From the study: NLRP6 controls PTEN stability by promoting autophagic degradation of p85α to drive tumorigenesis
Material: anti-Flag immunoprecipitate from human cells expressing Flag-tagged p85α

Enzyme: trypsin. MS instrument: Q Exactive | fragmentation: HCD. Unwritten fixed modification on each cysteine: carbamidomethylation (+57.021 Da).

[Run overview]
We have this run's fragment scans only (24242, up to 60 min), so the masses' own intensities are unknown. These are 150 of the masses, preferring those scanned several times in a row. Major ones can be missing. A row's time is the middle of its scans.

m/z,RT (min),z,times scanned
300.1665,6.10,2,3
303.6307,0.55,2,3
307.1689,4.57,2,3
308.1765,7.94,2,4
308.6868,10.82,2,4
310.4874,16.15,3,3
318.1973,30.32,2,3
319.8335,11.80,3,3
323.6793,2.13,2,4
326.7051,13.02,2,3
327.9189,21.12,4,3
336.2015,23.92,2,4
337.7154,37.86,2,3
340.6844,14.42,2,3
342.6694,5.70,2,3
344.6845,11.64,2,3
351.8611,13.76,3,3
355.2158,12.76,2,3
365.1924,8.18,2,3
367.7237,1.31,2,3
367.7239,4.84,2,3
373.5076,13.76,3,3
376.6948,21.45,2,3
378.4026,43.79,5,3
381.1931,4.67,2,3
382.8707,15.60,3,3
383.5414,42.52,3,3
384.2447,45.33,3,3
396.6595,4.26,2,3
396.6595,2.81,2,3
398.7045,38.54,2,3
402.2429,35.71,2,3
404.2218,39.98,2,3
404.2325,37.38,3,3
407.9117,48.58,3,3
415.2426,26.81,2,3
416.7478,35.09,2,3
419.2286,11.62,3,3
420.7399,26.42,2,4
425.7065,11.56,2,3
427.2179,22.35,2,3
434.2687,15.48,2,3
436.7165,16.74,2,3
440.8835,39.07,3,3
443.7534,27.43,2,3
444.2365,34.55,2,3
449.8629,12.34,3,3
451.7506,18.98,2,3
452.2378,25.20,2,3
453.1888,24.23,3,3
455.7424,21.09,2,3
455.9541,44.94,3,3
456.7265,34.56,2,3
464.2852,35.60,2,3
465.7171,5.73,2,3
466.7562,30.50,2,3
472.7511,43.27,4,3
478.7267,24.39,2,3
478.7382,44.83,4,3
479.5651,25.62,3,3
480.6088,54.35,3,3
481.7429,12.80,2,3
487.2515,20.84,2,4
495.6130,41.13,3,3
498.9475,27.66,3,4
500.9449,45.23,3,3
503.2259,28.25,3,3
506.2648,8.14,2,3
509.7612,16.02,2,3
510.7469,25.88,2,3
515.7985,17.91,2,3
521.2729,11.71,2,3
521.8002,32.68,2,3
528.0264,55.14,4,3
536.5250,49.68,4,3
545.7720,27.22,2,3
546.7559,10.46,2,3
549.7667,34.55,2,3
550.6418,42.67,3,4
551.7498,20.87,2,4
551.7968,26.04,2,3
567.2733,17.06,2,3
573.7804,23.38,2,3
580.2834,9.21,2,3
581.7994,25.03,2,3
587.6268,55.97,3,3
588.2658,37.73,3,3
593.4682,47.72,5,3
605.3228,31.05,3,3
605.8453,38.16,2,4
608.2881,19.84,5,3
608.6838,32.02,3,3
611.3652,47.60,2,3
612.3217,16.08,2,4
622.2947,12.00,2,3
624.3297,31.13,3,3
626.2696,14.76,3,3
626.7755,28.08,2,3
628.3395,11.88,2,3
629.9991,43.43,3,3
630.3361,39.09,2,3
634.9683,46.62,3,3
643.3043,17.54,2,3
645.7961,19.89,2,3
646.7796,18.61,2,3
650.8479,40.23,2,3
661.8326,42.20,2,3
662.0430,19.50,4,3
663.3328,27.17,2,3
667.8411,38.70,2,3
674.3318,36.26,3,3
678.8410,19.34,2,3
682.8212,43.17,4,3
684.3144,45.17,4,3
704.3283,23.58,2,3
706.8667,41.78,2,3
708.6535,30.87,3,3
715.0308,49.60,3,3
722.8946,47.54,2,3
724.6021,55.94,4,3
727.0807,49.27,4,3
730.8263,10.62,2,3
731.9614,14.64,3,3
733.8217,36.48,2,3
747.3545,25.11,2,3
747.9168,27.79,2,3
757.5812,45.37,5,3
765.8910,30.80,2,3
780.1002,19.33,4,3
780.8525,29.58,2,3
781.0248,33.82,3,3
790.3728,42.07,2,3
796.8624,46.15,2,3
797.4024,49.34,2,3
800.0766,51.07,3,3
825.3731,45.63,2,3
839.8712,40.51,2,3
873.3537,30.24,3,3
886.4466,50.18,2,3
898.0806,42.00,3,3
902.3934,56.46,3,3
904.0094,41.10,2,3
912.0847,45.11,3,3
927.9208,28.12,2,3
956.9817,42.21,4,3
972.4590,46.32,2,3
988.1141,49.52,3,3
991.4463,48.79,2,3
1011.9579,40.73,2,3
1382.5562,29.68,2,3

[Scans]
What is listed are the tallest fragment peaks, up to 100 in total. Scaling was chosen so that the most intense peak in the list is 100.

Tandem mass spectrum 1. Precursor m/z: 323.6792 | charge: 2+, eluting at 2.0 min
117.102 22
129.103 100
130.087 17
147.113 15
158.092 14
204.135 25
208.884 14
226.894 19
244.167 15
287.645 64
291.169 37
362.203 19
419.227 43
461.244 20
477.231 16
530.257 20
Candidate peptides:
* VQGASGK | 99%
Source protein: RNA-binding protein 25 (RBM25, P49756)
Peak identities: 129.103 = y1-H2O | 130.087 = y1-NH3 | 147.113 = y1 | 204.135 = y2 | 291.169 = y3 | 362.203 = y4 | 419.227 = y5 | 530.257 = y6-NH3

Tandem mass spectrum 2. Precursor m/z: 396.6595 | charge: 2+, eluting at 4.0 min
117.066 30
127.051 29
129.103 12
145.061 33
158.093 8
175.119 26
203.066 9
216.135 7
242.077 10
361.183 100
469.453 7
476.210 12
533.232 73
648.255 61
Candidate peptides:
* GSDGDGER | 99%
Source protein: Insulin receptor substrate 4 (IRS4, O14654)
Peak identities: 117.066 = a2 | 127.051 = b2-H2O | 145.061 = b2 | 158.093 = y1-NH3 | 175.119 = y1 | 203.066 = internal-SD | 242.077 = b3-H2O | 361.183 = y3 | 476.210 = y4 | 533.232 = y5 | 648.255 = y6

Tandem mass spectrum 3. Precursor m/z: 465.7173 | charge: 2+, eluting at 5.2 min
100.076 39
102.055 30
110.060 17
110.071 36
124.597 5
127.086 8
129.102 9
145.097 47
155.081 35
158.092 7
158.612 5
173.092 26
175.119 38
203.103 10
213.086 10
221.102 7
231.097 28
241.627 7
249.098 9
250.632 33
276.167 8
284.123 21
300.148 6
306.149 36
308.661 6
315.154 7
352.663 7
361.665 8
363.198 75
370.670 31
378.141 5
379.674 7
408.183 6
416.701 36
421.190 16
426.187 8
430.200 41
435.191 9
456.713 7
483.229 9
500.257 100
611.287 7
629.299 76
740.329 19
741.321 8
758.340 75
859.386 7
Candidate peptides:
* ATEEHSTR | 99%
Source protein: Bcl-2-associated transcription factor 1 (BCLAF1, Q9NYF8)
Peak identities: 102.055 = imm. E | 110.071 = imm. H | 145.097 = a2 | 155.081 = b2-H2O | 158.092 = y1-NH3 | 173.092 = b2 | 175.119 = y1 | 203.103 = internal-TE-CO | 213.086 = internal-TE-H2O | 231.097 = internal-TE | 241.627 = y4-H2O²⁺ | 250.632 = y4²⁺ | 276.167 = y2 | 284.123 = b3-H2O | 306.149 = y5-H2O²⁺ | 315.154 = y5²⁺ | 363.198 = y3 | 370.670 = y6-H2O²⁺ | 379.674 = y6²⁺ | 421.190 = y7-H2O²⁺ | 430.200 = y7²⁺ | 456.713 = prec-H2O²⁺ | 483.229 = y4-NH3 | 500.257 = y4 | 611.287 = y5-H2O | 629.299 = y5 | 740.329 = y6-H2O | 741.321 = y6-NH3 | 758.340 = y6 | 859.386 = y7

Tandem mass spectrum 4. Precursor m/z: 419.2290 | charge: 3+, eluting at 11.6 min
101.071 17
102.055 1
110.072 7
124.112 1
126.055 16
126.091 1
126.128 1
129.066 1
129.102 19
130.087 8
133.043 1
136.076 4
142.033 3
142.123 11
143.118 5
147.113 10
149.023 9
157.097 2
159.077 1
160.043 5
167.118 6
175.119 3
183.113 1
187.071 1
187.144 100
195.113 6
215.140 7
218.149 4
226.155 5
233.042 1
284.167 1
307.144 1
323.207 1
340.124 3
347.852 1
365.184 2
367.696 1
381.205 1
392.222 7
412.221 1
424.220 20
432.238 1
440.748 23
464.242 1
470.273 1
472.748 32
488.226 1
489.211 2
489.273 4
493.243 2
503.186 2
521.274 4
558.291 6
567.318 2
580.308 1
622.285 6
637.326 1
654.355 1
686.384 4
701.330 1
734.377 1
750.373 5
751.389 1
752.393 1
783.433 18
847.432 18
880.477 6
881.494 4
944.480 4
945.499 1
Candidate peptides:
* TIPPPKEQM[Oxidation]AK | 99%
Peak identities: 101.071 = imm. Q | 102.055 = imm. E | 129.102 = y1-H2O | 130.087 = y1-NH3 | 147.113 = y1 | 167.118 = internal-PP-CO | 187.144 = a2 | 195.113 = internal-PP | 215.140 = b2 | 218.149 = y2 | 226.155 = internal-PK | 323.207 = internal-PPK | 347.852 = y9³⁺ | 365.184 = y3 | 392.222 = y7-CH4SO²⁺ | 424.220 = y7²⁺ | 440.748 = y8-CH4SO²⁺ | 472.748 = y8²⁺ | 489.273 = y9-CH4SO²⁺ | 493.243 = y4 | 521.274 = y9²⁺ | 558.291 = y5-CH4SO | 580.308 = internal-PPKEQ | 622.285 = y5 | 686.384 = y6-CH4SO | 701.330 = internal-PKEQM[Oxidation]A | 750.373 = y6 | 783.433 = y7-CH4SO | 847.432 = y7 | 944.480 = y8

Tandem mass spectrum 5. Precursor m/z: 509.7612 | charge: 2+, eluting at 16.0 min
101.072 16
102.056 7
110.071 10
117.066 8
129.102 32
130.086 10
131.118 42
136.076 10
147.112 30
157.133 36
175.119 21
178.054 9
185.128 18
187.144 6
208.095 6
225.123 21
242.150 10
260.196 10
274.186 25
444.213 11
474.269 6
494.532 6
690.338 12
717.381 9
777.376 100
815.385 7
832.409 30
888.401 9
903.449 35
Candidate peptides:
* LQSSEAEVR | 99%
Source protein: Ribosome-binding protein 1 (RRBP1, Q9P2E9)
Peak identities: 101.072 = imm. Q | 102.056 = imm. E | 175.119 = y1 | 225.123 = b2-NH3 | 242.150 = b2 | 274.186 = y2 | 444.213 = y8-H2O²⁺ | 474.269 = y4 | 690.338 = y6 | 777.376 = y7 | 888.401 = y8-NH3

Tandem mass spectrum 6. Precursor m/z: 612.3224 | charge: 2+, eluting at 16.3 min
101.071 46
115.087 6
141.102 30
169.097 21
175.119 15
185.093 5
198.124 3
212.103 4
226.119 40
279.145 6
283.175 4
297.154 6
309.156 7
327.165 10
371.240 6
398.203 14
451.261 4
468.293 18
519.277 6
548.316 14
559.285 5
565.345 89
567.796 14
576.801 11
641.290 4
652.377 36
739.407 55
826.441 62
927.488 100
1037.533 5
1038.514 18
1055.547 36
Candidate peptides:
* APQTSSSPPPVR | 99%
Source protein: Serine/arginine repetitive matrix protein 1 (SRRM1, Q8IYB3)
Peak identities: 101.071 = imm. Q | 141.102 = a2 | 169.097 = b2 | 175.119 = y1 | 185.093 = internal-SP | 198.124 = internal-PQ-CO | 226.119 = internal-PQ | 279.145 = b3-H2O | 297.154 = b3 | 309.156 = internal-PQT-H2O | 327.165 = internal-PQT | 371.240 = y3 | 398.203 = b4 | 468.293 = y4 | 519.277 = y10-H2O²⁺ | 548.316 = y5-NH3 | 565.345 = y5 | 567.796 = y11-H2O²⁺ | 576.801 = y11²⁺ | 641.290 = b7-H2O | 652.377 = y6 | 739.407 = y7 | 826.441 = y8 | 927.488 = y9 | 1037.533 = y10-H2O | 1038.514 = y10-NH3 | 1055.547 = y10

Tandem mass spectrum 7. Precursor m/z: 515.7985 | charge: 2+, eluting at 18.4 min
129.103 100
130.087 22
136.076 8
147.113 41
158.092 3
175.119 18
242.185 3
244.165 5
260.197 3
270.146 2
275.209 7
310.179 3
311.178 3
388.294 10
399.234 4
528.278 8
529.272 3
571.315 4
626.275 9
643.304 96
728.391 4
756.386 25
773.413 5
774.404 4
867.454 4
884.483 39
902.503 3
Candidate peptides:
* RLEEDLKK | 98%
Source protein: Phosphatidylinositol 3-kinase regulatory subunit alpha (PIK3R1, P27986)
Peak identities: 129.103 = y1-H2O | 130.087 = y1-NH3 | 147.113 = y1 | 242.185 = internal-LK | 275.209 = y2 | 388.294 = y3 | 399.234 = b3 | 528.278 = b4 | 626.275 = b5-NH3 | 643.304 = b5 | 728.391 = a6 | 756.386 = b6 | 867.454 = b7-NH3 | 884.483 = b7

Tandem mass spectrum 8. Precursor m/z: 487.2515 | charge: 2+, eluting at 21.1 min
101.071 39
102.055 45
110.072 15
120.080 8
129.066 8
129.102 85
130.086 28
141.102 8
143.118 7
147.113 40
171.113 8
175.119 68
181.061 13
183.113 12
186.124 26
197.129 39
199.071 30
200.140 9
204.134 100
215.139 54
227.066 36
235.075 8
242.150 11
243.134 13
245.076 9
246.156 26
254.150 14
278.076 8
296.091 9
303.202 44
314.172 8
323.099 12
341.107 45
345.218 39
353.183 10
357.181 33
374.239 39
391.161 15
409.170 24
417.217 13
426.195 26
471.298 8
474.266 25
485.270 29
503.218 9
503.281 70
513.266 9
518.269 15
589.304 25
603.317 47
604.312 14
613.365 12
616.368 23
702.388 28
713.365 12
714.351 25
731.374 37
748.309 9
Candidate peptides:
* ELQEEVAR | 99%
Source protein: Ubiquitin carboxyl-terminal hydrolase 54 (USP54, Q70EL1) (or a close relative)
Peak identities: 101.071 = imm. Q | 102.055 = a1 | 175.119 = y1 | 215.139 = a2 | 243.134 = b2 | 246.156 = y2 | 345.218 = y3 | 353.183 = b3-H2O | 357.181 = y6-H2O²⁺ | 474.266 = y4 | 603.317 = y5 | 713.365 = y6-H2O | 714.351 = y6-NH3 | 731.374 = y6

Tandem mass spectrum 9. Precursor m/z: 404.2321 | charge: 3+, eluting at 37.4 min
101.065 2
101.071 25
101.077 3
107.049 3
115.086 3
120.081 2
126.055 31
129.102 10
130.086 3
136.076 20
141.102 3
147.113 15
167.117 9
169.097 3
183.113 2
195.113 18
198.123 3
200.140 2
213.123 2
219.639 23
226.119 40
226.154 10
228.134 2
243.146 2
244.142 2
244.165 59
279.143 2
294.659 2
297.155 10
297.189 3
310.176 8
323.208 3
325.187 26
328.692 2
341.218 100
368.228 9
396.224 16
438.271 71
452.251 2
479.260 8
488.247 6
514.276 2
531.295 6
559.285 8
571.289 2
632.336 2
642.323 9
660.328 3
Candidate peptides:
* APQVYTIPPPK | 99%
Peak identities: 101.071 = imm. Q | 129.102 = y1-H2O | 130.086 = y1-NH3 | 136.076 = imm. Y | 141.102 = a2 | 147.113 = y1 | 167.117 = internal-PP-CO | 169.097 = b2 | 195.113 = internal-PP | 198.123 = internal-PQ-CO | 200.140 = internal-QV-CO | 219.639 = y4²⁺ | 226.119 = internal-PQ | 226.154 = y2-H2O | 228.134 = internal-QV | 244.165 = y2 | 279.143 = b3-H2O | 297.155 = b3 | 323.208 = y3-H2O | 325.187 = internal-PQV | 341.218 = y3 | 368.228 = a4 | 396.224 = b4 | 438.271 = y4 | 488.247 = internal-PQVY | 531.295 = a5 | 559.285 = b5 | 632.336 = a6 | 642.323 = b6-H2O | 660.328 = b6

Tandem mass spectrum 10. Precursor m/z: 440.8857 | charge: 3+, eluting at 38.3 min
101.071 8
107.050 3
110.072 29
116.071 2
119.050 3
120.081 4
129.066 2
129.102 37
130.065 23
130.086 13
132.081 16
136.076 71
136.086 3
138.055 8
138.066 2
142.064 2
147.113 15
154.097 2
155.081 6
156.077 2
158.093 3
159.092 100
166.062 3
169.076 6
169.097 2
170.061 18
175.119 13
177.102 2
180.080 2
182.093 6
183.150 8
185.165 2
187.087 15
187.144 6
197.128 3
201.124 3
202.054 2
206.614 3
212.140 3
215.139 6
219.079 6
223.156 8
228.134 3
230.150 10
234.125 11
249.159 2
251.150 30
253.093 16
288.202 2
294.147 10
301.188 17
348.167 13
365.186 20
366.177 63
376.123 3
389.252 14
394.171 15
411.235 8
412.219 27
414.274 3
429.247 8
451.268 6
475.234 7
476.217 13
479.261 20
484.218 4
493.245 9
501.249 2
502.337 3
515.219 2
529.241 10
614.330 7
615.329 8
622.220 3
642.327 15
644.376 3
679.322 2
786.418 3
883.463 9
Candidate peptides:
* LHDLYWQAM[Oxidation]K | 99%
Source protein: Myb-binding protein 1A (MYBBP1A, Q9BQG0)
Peak identities: 101.071 = imm. Q | 110.072 = imm. H | 129.102 = y1-H2O | 130.086 = y1-NH3 | 136.076 = imm. Y | 147.113 = y1 | 159.092 = imm. W | 219.079 = internal-AM[Oxidation] | 223.156 = a2 | 230.150 = y2-CH4SO | 251.150 = b2 | 253.093 = internal-HD | 294.147 = y2 | 301.188 = y3-CH4SO | 348.167 = b3-H2O | 365.186 = y3 | 366.177 = b3 | 429.247 = y4-CH4SO | 451.268 = a4 | 475.234 = y4-H2O | 476.217 = y4-NH3 | 479.261 = b4 | 493.245 = y4 | 529.241 = internal-HDLY | 614.330 = a5 | 615.329 = y5-CH4SO | 642.327 = b5 | 679.322 = y5

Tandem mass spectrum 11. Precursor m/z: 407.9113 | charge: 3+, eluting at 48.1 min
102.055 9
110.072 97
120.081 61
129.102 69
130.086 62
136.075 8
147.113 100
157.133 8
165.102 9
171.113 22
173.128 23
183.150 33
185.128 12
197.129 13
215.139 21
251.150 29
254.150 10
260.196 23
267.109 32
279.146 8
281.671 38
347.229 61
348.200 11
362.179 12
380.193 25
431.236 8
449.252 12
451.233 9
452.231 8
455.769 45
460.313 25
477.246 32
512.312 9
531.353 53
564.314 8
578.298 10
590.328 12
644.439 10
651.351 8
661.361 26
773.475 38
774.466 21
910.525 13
Candidate peptides:
* TPLHEIALSIK | 99%
Source protein: ATP-dependent RNA helicase A (DHX9, Q08211)
Peak identities: 102.055 = imm. E | 110.072 = imm. H | 129.102 = y1-H2O | 130.086 = y1-NH3 | 147.113 = y1 | 157.133 = internal-IA-CO | 171.113 = a2 | 185.128 = internal-IA | 251.150 = internal-LH | 260.196 = y2 | 267.109 = internal-HE | 347.229 = y3 | 348.200 = internal-PLH | 362.179 = internal-LHE-H2O | 380.193 = internal-LHE | 431.236 = b4-H2O | 449.252 = b4 | 455.769 = y8²⁺ | 460.313 = y4 | 477.246 = internal-PLHE | 512.312 = y9²⁺ | 531.353 = y5 | 578.298 = b5 | 590.328 = internal-PLHEI | 644.439 = y6 | 773.475 = y7 | 910.525 = y8

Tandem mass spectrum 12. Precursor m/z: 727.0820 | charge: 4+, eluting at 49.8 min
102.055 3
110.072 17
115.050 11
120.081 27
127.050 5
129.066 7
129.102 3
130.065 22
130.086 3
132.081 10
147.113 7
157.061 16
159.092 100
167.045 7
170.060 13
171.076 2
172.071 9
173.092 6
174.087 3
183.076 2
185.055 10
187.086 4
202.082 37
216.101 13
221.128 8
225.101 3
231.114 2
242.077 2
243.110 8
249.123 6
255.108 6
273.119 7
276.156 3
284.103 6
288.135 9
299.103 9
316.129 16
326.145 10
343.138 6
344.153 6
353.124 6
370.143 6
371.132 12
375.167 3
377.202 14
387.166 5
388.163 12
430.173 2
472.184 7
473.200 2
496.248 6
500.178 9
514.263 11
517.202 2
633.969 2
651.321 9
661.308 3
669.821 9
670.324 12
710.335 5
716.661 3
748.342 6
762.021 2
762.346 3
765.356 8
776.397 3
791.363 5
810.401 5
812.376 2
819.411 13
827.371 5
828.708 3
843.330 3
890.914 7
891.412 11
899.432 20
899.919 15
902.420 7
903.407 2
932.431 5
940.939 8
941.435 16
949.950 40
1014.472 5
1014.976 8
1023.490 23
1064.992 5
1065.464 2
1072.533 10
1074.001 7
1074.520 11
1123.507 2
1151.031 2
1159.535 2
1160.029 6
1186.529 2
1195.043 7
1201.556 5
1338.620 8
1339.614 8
Candidate peptides:
* SNWEAGNTFTCSVLHEGLHNHHTEK | 99%
Peak identities: 102.055 = imm. E | 110.072 = imm. H | 120.081 = imm. F | 129.066 = internal-AG | 129.102 = y1-H2O | 130.086 = y1-NH3 | 147.113 = y1 | 159.092 = imm. W | 172.071 = internal-GN | 174.087 = a2 | 185.055 = b2-NH3 | 202.082 = b2 | 243.110 = internal-AGN | 249.123 = y4-NH3²⁺ | 255.108 = internal-GNT-H2O | 273.119 = internal-GNT | 276.156 = y2 | 288.135 = internal-WE-CO | 316.129 = internal-WE | 344.153 = internal-AGNT | 371.132 = b3-NH3 | 377.202 = y3 | 387.166 = internal-WEA | 388.163 = b3 | 430.173 = internal-NWE | 496.248 = y4-H2O | 500.178 = b4-NH3 | 514.263 = y4 | 517.202 = b4 | 651.321 = y5 | 661.308 = y11-NH3²⁺ | 669.821 = y11²⁺ | 670.324 = y11²⁺ isotope | 748.342 = y6-NH3 | 765.356 = y6 | 810.401 = y14-H2O²⁺ | 819.411 = y14²⁺ | 843.330 = b8-NH3 | 890.914 = y15-NH3²⁺ | 891.412 = y15-NH3²⁺ isotope | 899.432 = y15²⁺ | 902.420 = y7 | 940.939 = y16-H2O²⁺ | 941.435 = y16-NH3²⁺ | 949.950 = y16²⁺ | 1014.472 = y17-H2O²⁺ | 1014.976 = y17-NH3²⁺ | 1023.490 = y17²⁺ | 1064.992 = y18-H2O²⁺ | 1072.533 = y9 | 1074.001 = y18²⁺ | 1151.031 = y20-NH3²⁺ | 1159.535 = y20²⁺ | 1160.029 = y20²⁺ isotope | 1186.529 = y21-NH3²⁺ | 1195.043 = y21²⁺ | 1201.556 = y10 | 1338.620 = y11 | 1339.614 = y11 isotope

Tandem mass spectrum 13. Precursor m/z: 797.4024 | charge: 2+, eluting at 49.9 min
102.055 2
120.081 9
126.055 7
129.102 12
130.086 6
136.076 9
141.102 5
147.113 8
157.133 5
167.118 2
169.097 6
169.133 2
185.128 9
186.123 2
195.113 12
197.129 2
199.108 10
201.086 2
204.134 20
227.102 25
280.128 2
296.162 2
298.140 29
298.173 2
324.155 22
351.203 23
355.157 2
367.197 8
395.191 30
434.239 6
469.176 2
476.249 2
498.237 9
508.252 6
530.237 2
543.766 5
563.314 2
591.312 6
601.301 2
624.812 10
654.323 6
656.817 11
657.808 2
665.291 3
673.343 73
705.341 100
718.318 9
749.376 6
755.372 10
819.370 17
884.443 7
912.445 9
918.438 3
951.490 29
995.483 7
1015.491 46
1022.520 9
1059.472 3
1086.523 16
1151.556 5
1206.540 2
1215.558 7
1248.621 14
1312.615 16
Candidate peptides:
* IAPPEAPVTGYM[Oxidation]FGK | 99%
Source protein: Poly [ADP-ribose] polymerase 1 (PARP1, P09874)
Peak identities: 102.055 = imm. E | 120.081 = imm. F | 129.102 = y1-H2O | 130.086 = y1-NH3 | 136.076 = imm. Y | 141.102 = internal-AP-CO | 147.113 = y1 | 157.133 = a2 | 167.118 = b2-H2O | 169.097 = internal-AP | 169.133 = internal-PV-CO | 185.128 = b2 | 186.123 = y2-H2O | 195.113 = internal-PP | 197.129 = internal-PV | 199.108 = internal-PE-CO | 201.086 = internal-EA | 204.134 = y2 | 227.102 = internal-PE | 280.128 = internal-PEA-H2O | 298.140 = internal-PEA | 298.173 = internal-PVT | 324.155 = internal-PPE | 351.203 = y3 | 395.191 = internal-APPE | 434.239 = y4-CH4SO | 469.176 = internal-TGYM[Oxidation] | 476.249 = y9-CH4SO²⁺ | 498.237 = y4 | 508.252 = y9²⁺ | 543.766 = y10²⁺ | 591.312 = internal-PPEAPV | 624.812 = y12-CH4SO²⁺ | 654.323 = y6-CH4SO | 656.817 = y12²⁺ | 665.291 = internal-PVTGYM[Oxidation] | 673.343 = y13-CH4SO²⁺ | 705.341 = y13²⁺ | 718.318 = y6 | 755.372 = y7-CH4SO | 819.370 = y7 | 918.438 = y8 | 951.490 = y9-CH4SO | 1015.491 = y9 | 1086.523 = y10 | 1248.621 = y12-CH4SO | 1312.615 = y12

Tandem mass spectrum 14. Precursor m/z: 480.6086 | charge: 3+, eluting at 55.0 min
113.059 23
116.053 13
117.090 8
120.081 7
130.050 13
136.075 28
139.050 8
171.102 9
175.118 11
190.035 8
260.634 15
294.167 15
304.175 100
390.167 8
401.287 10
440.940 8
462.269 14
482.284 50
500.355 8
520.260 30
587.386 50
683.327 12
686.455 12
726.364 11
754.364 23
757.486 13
Candidate peptides:
* RHPEYAVSVLLR | 99%
Source protein: Albumin (ALB, P02769, Bos taurus), a common contaminant
Peak identities: 136.075 = imm. Y | 175.118 = y1 | 260.634 = b4²⁺ | 294.167 = b2 | 390.167 = internal-PEY | 401.287 = y3 | 500.355 = y4 | 520.260 = b4 | 587.386 = y5 | 683.327 = b5 | 686.455 = y6 | 726.364 = a6 | 754.364 = b6 | 757.486 = y7

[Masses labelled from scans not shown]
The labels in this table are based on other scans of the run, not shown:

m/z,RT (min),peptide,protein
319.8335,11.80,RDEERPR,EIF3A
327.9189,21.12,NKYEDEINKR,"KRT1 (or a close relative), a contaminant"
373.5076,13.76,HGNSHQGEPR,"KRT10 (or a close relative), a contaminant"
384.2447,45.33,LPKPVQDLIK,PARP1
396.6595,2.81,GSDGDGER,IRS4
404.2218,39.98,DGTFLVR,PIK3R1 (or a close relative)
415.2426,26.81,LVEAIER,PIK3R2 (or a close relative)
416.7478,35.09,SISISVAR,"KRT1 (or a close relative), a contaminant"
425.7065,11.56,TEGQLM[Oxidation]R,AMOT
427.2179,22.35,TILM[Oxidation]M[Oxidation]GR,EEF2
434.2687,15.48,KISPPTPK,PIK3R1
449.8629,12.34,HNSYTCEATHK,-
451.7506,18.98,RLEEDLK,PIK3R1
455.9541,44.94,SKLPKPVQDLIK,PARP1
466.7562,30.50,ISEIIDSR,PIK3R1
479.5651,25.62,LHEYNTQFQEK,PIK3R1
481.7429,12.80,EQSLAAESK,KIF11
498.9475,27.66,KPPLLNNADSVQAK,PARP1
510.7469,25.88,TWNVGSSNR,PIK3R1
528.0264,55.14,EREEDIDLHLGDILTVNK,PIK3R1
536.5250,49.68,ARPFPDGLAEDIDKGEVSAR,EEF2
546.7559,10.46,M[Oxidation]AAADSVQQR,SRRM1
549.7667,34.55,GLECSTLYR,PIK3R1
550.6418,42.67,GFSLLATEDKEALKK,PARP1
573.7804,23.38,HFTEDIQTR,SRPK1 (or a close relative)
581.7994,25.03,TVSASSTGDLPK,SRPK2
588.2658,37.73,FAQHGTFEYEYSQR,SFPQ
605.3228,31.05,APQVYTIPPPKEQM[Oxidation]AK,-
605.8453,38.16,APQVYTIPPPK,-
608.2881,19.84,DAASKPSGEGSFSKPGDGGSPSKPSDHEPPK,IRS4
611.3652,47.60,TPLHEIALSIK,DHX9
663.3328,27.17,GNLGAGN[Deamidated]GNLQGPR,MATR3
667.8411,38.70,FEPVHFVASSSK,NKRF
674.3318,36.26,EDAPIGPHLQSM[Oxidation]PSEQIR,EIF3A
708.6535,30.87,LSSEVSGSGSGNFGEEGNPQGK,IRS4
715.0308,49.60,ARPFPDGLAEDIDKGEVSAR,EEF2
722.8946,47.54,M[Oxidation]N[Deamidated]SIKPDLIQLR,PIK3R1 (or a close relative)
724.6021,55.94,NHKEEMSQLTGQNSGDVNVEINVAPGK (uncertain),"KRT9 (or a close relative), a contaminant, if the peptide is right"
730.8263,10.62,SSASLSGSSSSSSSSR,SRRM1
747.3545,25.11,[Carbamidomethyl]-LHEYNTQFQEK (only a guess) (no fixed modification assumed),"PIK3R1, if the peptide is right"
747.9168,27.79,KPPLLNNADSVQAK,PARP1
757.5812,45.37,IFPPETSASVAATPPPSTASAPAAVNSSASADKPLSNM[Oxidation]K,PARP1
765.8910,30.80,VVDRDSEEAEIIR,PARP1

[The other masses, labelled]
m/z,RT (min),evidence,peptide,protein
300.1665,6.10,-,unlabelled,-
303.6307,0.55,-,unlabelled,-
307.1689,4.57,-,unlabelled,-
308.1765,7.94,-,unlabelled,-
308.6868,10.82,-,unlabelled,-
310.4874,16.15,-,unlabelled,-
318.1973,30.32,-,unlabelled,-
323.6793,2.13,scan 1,VQGASGK,RBM25
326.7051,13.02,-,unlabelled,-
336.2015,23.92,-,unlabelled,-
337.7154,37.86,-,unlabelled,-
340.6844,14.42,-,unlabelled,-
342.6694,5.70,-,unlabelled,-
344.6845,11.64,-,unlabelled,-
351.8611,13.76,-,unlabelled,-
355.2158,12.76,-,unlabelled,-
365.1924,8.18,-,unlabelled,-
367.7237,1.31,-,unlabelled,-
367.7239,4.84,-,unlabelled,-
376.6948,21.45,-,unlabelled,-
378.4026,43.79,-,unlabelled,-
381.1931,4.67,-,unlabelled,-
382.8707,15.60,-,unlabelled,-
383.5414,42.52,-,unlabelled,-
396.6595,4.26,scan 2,GSDGDGER,IRS4
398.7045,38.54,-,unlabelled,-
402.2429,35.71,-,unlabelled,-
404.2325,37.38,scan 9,APQVYTIPPPK,-
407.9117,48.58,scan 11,TPLHEIALSIK,DHX9
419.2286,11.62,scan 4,TIPPPKEQM[Oxidation]AK,-
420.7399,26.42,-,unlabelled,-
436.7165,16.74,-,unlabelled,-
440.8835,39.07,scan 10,LHDLYWQAM[Oxidation]K,MYBBP1A
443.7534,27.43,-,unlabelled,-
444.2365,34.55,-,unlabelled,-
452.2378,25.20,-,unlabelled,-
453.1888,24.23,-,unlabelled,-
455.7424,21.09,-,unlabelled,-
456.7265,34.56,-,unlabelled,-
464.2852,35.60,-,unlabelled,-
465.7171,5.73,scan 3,ATEEHSTR,BCLAF1
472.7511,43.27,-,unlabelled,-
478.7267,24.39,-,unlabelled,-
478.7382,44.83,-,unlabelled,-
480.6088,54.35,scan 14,RHPEYAVSVLLR,"ALB of Bos taurus, a contaminant"
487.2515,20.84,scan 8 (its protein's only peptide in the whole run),ELQEEVAR,USP54 (or a close relative) (rests on one peptide)
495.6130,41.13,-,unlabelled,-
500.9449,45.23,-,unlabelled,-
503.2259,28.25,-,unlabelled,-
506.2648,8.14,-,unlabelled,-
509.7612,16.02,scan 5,LQSSEAEVR,RRBP1
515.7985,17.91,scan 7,RLEEDLKK,PIK3R1
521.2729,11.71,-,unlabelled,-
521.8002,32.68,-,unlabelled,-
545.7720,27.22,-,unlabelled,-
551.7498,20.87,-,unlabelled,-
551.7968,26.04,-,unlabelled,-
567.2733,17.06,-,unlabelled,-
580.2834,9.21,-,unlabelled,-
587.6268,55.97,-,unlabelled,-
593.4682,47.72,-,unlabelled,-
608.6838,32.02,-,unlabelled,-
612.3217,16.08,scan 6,APQTSSSPPPVR,SRRM1
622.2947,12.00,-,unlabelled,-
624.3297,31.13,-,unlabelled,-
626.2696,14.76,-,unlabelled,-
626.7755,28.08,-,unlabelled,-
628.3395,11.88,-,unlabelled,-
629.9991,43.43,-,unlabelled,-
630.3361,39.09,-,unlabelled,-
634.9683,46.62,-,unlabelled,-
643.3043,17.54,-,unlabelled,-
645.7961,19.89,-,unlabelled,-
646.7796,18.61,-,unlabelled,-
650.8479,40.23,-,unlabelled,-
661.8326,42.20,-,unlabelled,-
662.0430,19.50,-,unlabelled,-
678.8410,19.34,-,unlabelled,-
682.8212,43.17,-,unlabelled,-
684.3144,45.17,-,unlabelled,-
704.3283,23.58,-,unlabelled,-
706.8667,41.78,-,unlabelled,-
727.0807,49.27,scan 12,SNWEAGNTFTCSVLHEGLHNHHTEK,-
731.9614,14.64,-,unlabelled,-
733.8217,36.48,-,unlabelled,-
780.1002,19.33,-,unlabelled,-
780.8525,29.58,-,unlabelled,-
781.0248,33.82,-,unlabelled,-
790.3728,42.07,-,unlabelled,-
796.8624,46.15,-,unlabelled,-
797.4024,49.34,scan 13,IAPPEAPVTGYM[Oxidation]FGK,PARP1
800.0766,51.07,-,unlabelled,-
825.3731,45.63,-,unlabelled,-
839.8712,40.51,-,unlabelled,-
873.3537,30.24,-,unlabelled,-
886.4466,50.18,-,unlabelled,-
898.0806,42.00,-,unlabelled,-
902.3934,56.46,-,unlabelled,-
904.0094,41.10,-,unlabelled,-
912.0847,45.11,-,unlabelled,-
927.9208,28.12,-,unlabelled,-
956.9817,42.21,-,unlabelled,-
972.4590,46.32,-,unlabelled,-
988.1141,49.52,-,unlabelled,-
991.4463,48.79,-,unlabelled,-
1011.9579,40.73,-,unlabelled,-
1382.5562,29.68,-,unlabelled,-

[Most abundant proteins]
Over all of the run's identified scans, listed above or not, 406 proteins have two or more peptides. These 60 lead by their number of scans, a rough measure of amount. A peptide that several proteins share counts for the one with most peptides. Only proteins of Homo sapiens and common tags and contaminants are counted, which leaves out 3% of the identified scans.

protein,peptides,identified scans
"Phosphatidylinositol 3-kinase regulatory subunit alpha (PIK3R1, P27986)",86,304
"Poly [ADP-ribose] polymerase 1 (PARP1, P09874)",80,217
"Eukaryotic translation initiation factor 3 subunit A (EIF3A, Q14152)",88,146
"Keratin, type II cytoskeletal 1 (KRT1, P04264), a common contaminant",49,117
"Insulin receptor substrate 4 (IRS4, O14654)",62,113
"Keratin, type I cytoskeletal 9 (KRT9, P35527), a common contaminant",40,99
"ATP-dependent RNA helicase A (DHX9, Q08211)",51,91
"Elongation factor 2 (EEF2, P13639)",49,91
"Kinesin-like protein KIF11 (KIF11, P52732)",49,69
"ATP-dependent RNA helicase DHX30 (DHX30, Q7L2E3)",55,68
"Myb-binding protein 1A (MYBBP1A, Q9BQG0)",51,68
"Trypsin (P00761, Sus scrofa), a common contaminant",23,58
"Serine/arginine repetitive matrix protein 1 (SRRM1, Q8IYB3)",36,57
"Eukaryotic translation initiation factor 3 subunit C (EIF3C, Q99613)",39,56
"Keratin, type I cytoskeletal 10 (KRT10, P13645), a common contaminant",37,55
"La-related protein 1 (LARP1, Q6PKG0)",37,52
"Interleukin enhancer-binding factor 3 (ILF3, Q12906)",30,51
"Nucleolar RNA helicase 2 (DDX21, Q9NR30)",32,49
"ATP-dependent RNA helicase DHX15 (DHX15, O43143)",29,46
"Eukaryotic translation initiation factor 5B (EIF5B, O60841)",37,45
"Ataxin-2-like protein (ATXN2L, Q8WWM7)",31,45
"Unconventional myosin-Id (MYO1D, O94832)",39,44
"Heterogeneous nuclear ribonucleoprotein U (HNRNPU, Q00839)",32,44
"Unconventional myosin-Ib (MYO1B, O43795)",33,43
"Splicing factor 3B subunit 1 (SF3B1, O75533)",34,41
"Bcl-2-associated transcription factor 1 (BCLAF1, Q9NYF8)",34,41
"Caprin-1 (CAPRIN1, Q14444)",19,40
"DNA topoisomerase 2-alpha (TOP2A, P11388)",36,39
"ATP-dependent RNA helicase DHX29 (DHX29, Q7Z478)",35,39
"Thyroid hormone receptor-associated protein 3 (THRAP3, Q9Y2W1)",31,39
"116 kDa U5 small nuclear ribonucleoprotein component (EFTUD2, Q15029)",28,39
"Keratin, type II cytoskeletal 2 epidermal (KRT2, P35908), a common contaminant",27,39
"Splicing factor, proline- and glutamine-rich (SFPQ, P23246)",22,39
"RNA-binding protein 25 (RBM25, P49756)",21,39
"ATP-dependent RNA helicase DDX1 (DDX1, Q92499)",29,38
"Albumin (ALB, P02769, Bos taurus), a common contaminant",28,36
"Matrin-3 (MATR3, P43243)",27,35
"Staphylococcal nuclease domain-containing protein 1 (SND1, Q7KZF4)",29,34
"tRNA (34-2'-O)-methyltransferase regulator WDR6 (WDR6, Q9NNW5)",27,34
"Eukaryotic translation initiation factor 3 subunit B (EIF3B, P55884)",26,34
"Unconventional myosin-Ic (MYO1C, O00159)",29,33
"Tight junction protein 2 (TJP2, Q9UDY2)",29,33
"SRSF protein kinase 1 (SRPK1, Q96SB4)",18,33
"Desmoplakin (DSP, P15924)",32,32
"Putative ATP-dependent RNA helicase DHX57 (DHX57, Q6P158)",30,31
"3'-5' RNA helicase YTHDC2 (YTHDC2, Q9H6S0)",26,31
"Pre-mRNA-processing factor 6 (PRPF6, O94906)",29,30
"5'-3' exoribonuclease 2 (XRN2, Q9H0D6)",27,30
"Serine/threonine-protein kinase PRP4 homolog (PRP4K, Q13523)",24,30
"NF-kappa-B-repressing factor (NKRF, O15226)",23,30
"Zinc finger CCCH-type antiviral protein 1 (ZC3HAV1, Q7Z2W4)",26,29
"Angiomotin (AMOT, Q4VCS5)",24,29
"Hornerin (HRNR, Q86YZ3), a common contaminant",23,29
"Splicing factor 3B subunit 2 (SF3B2, Q13435)",22,29
"Nucleolin (NCL, P19338)",22,29
"Pre-rRNA-processing protein TSR1 homolog (TSR1, Q2NL82)",20,29
"Regulator of nonsense transcripts 1 (UPF1, Q92900)",25,28
"Probable ATP-dependent RNA helicase DHX37 (DHX37, Q8IY37)",25,28
"RNA-binding protein 10 (RBM10, P98175)",23,27
"Exosome complex component 10 (EXOSC10, Q01780)",23,26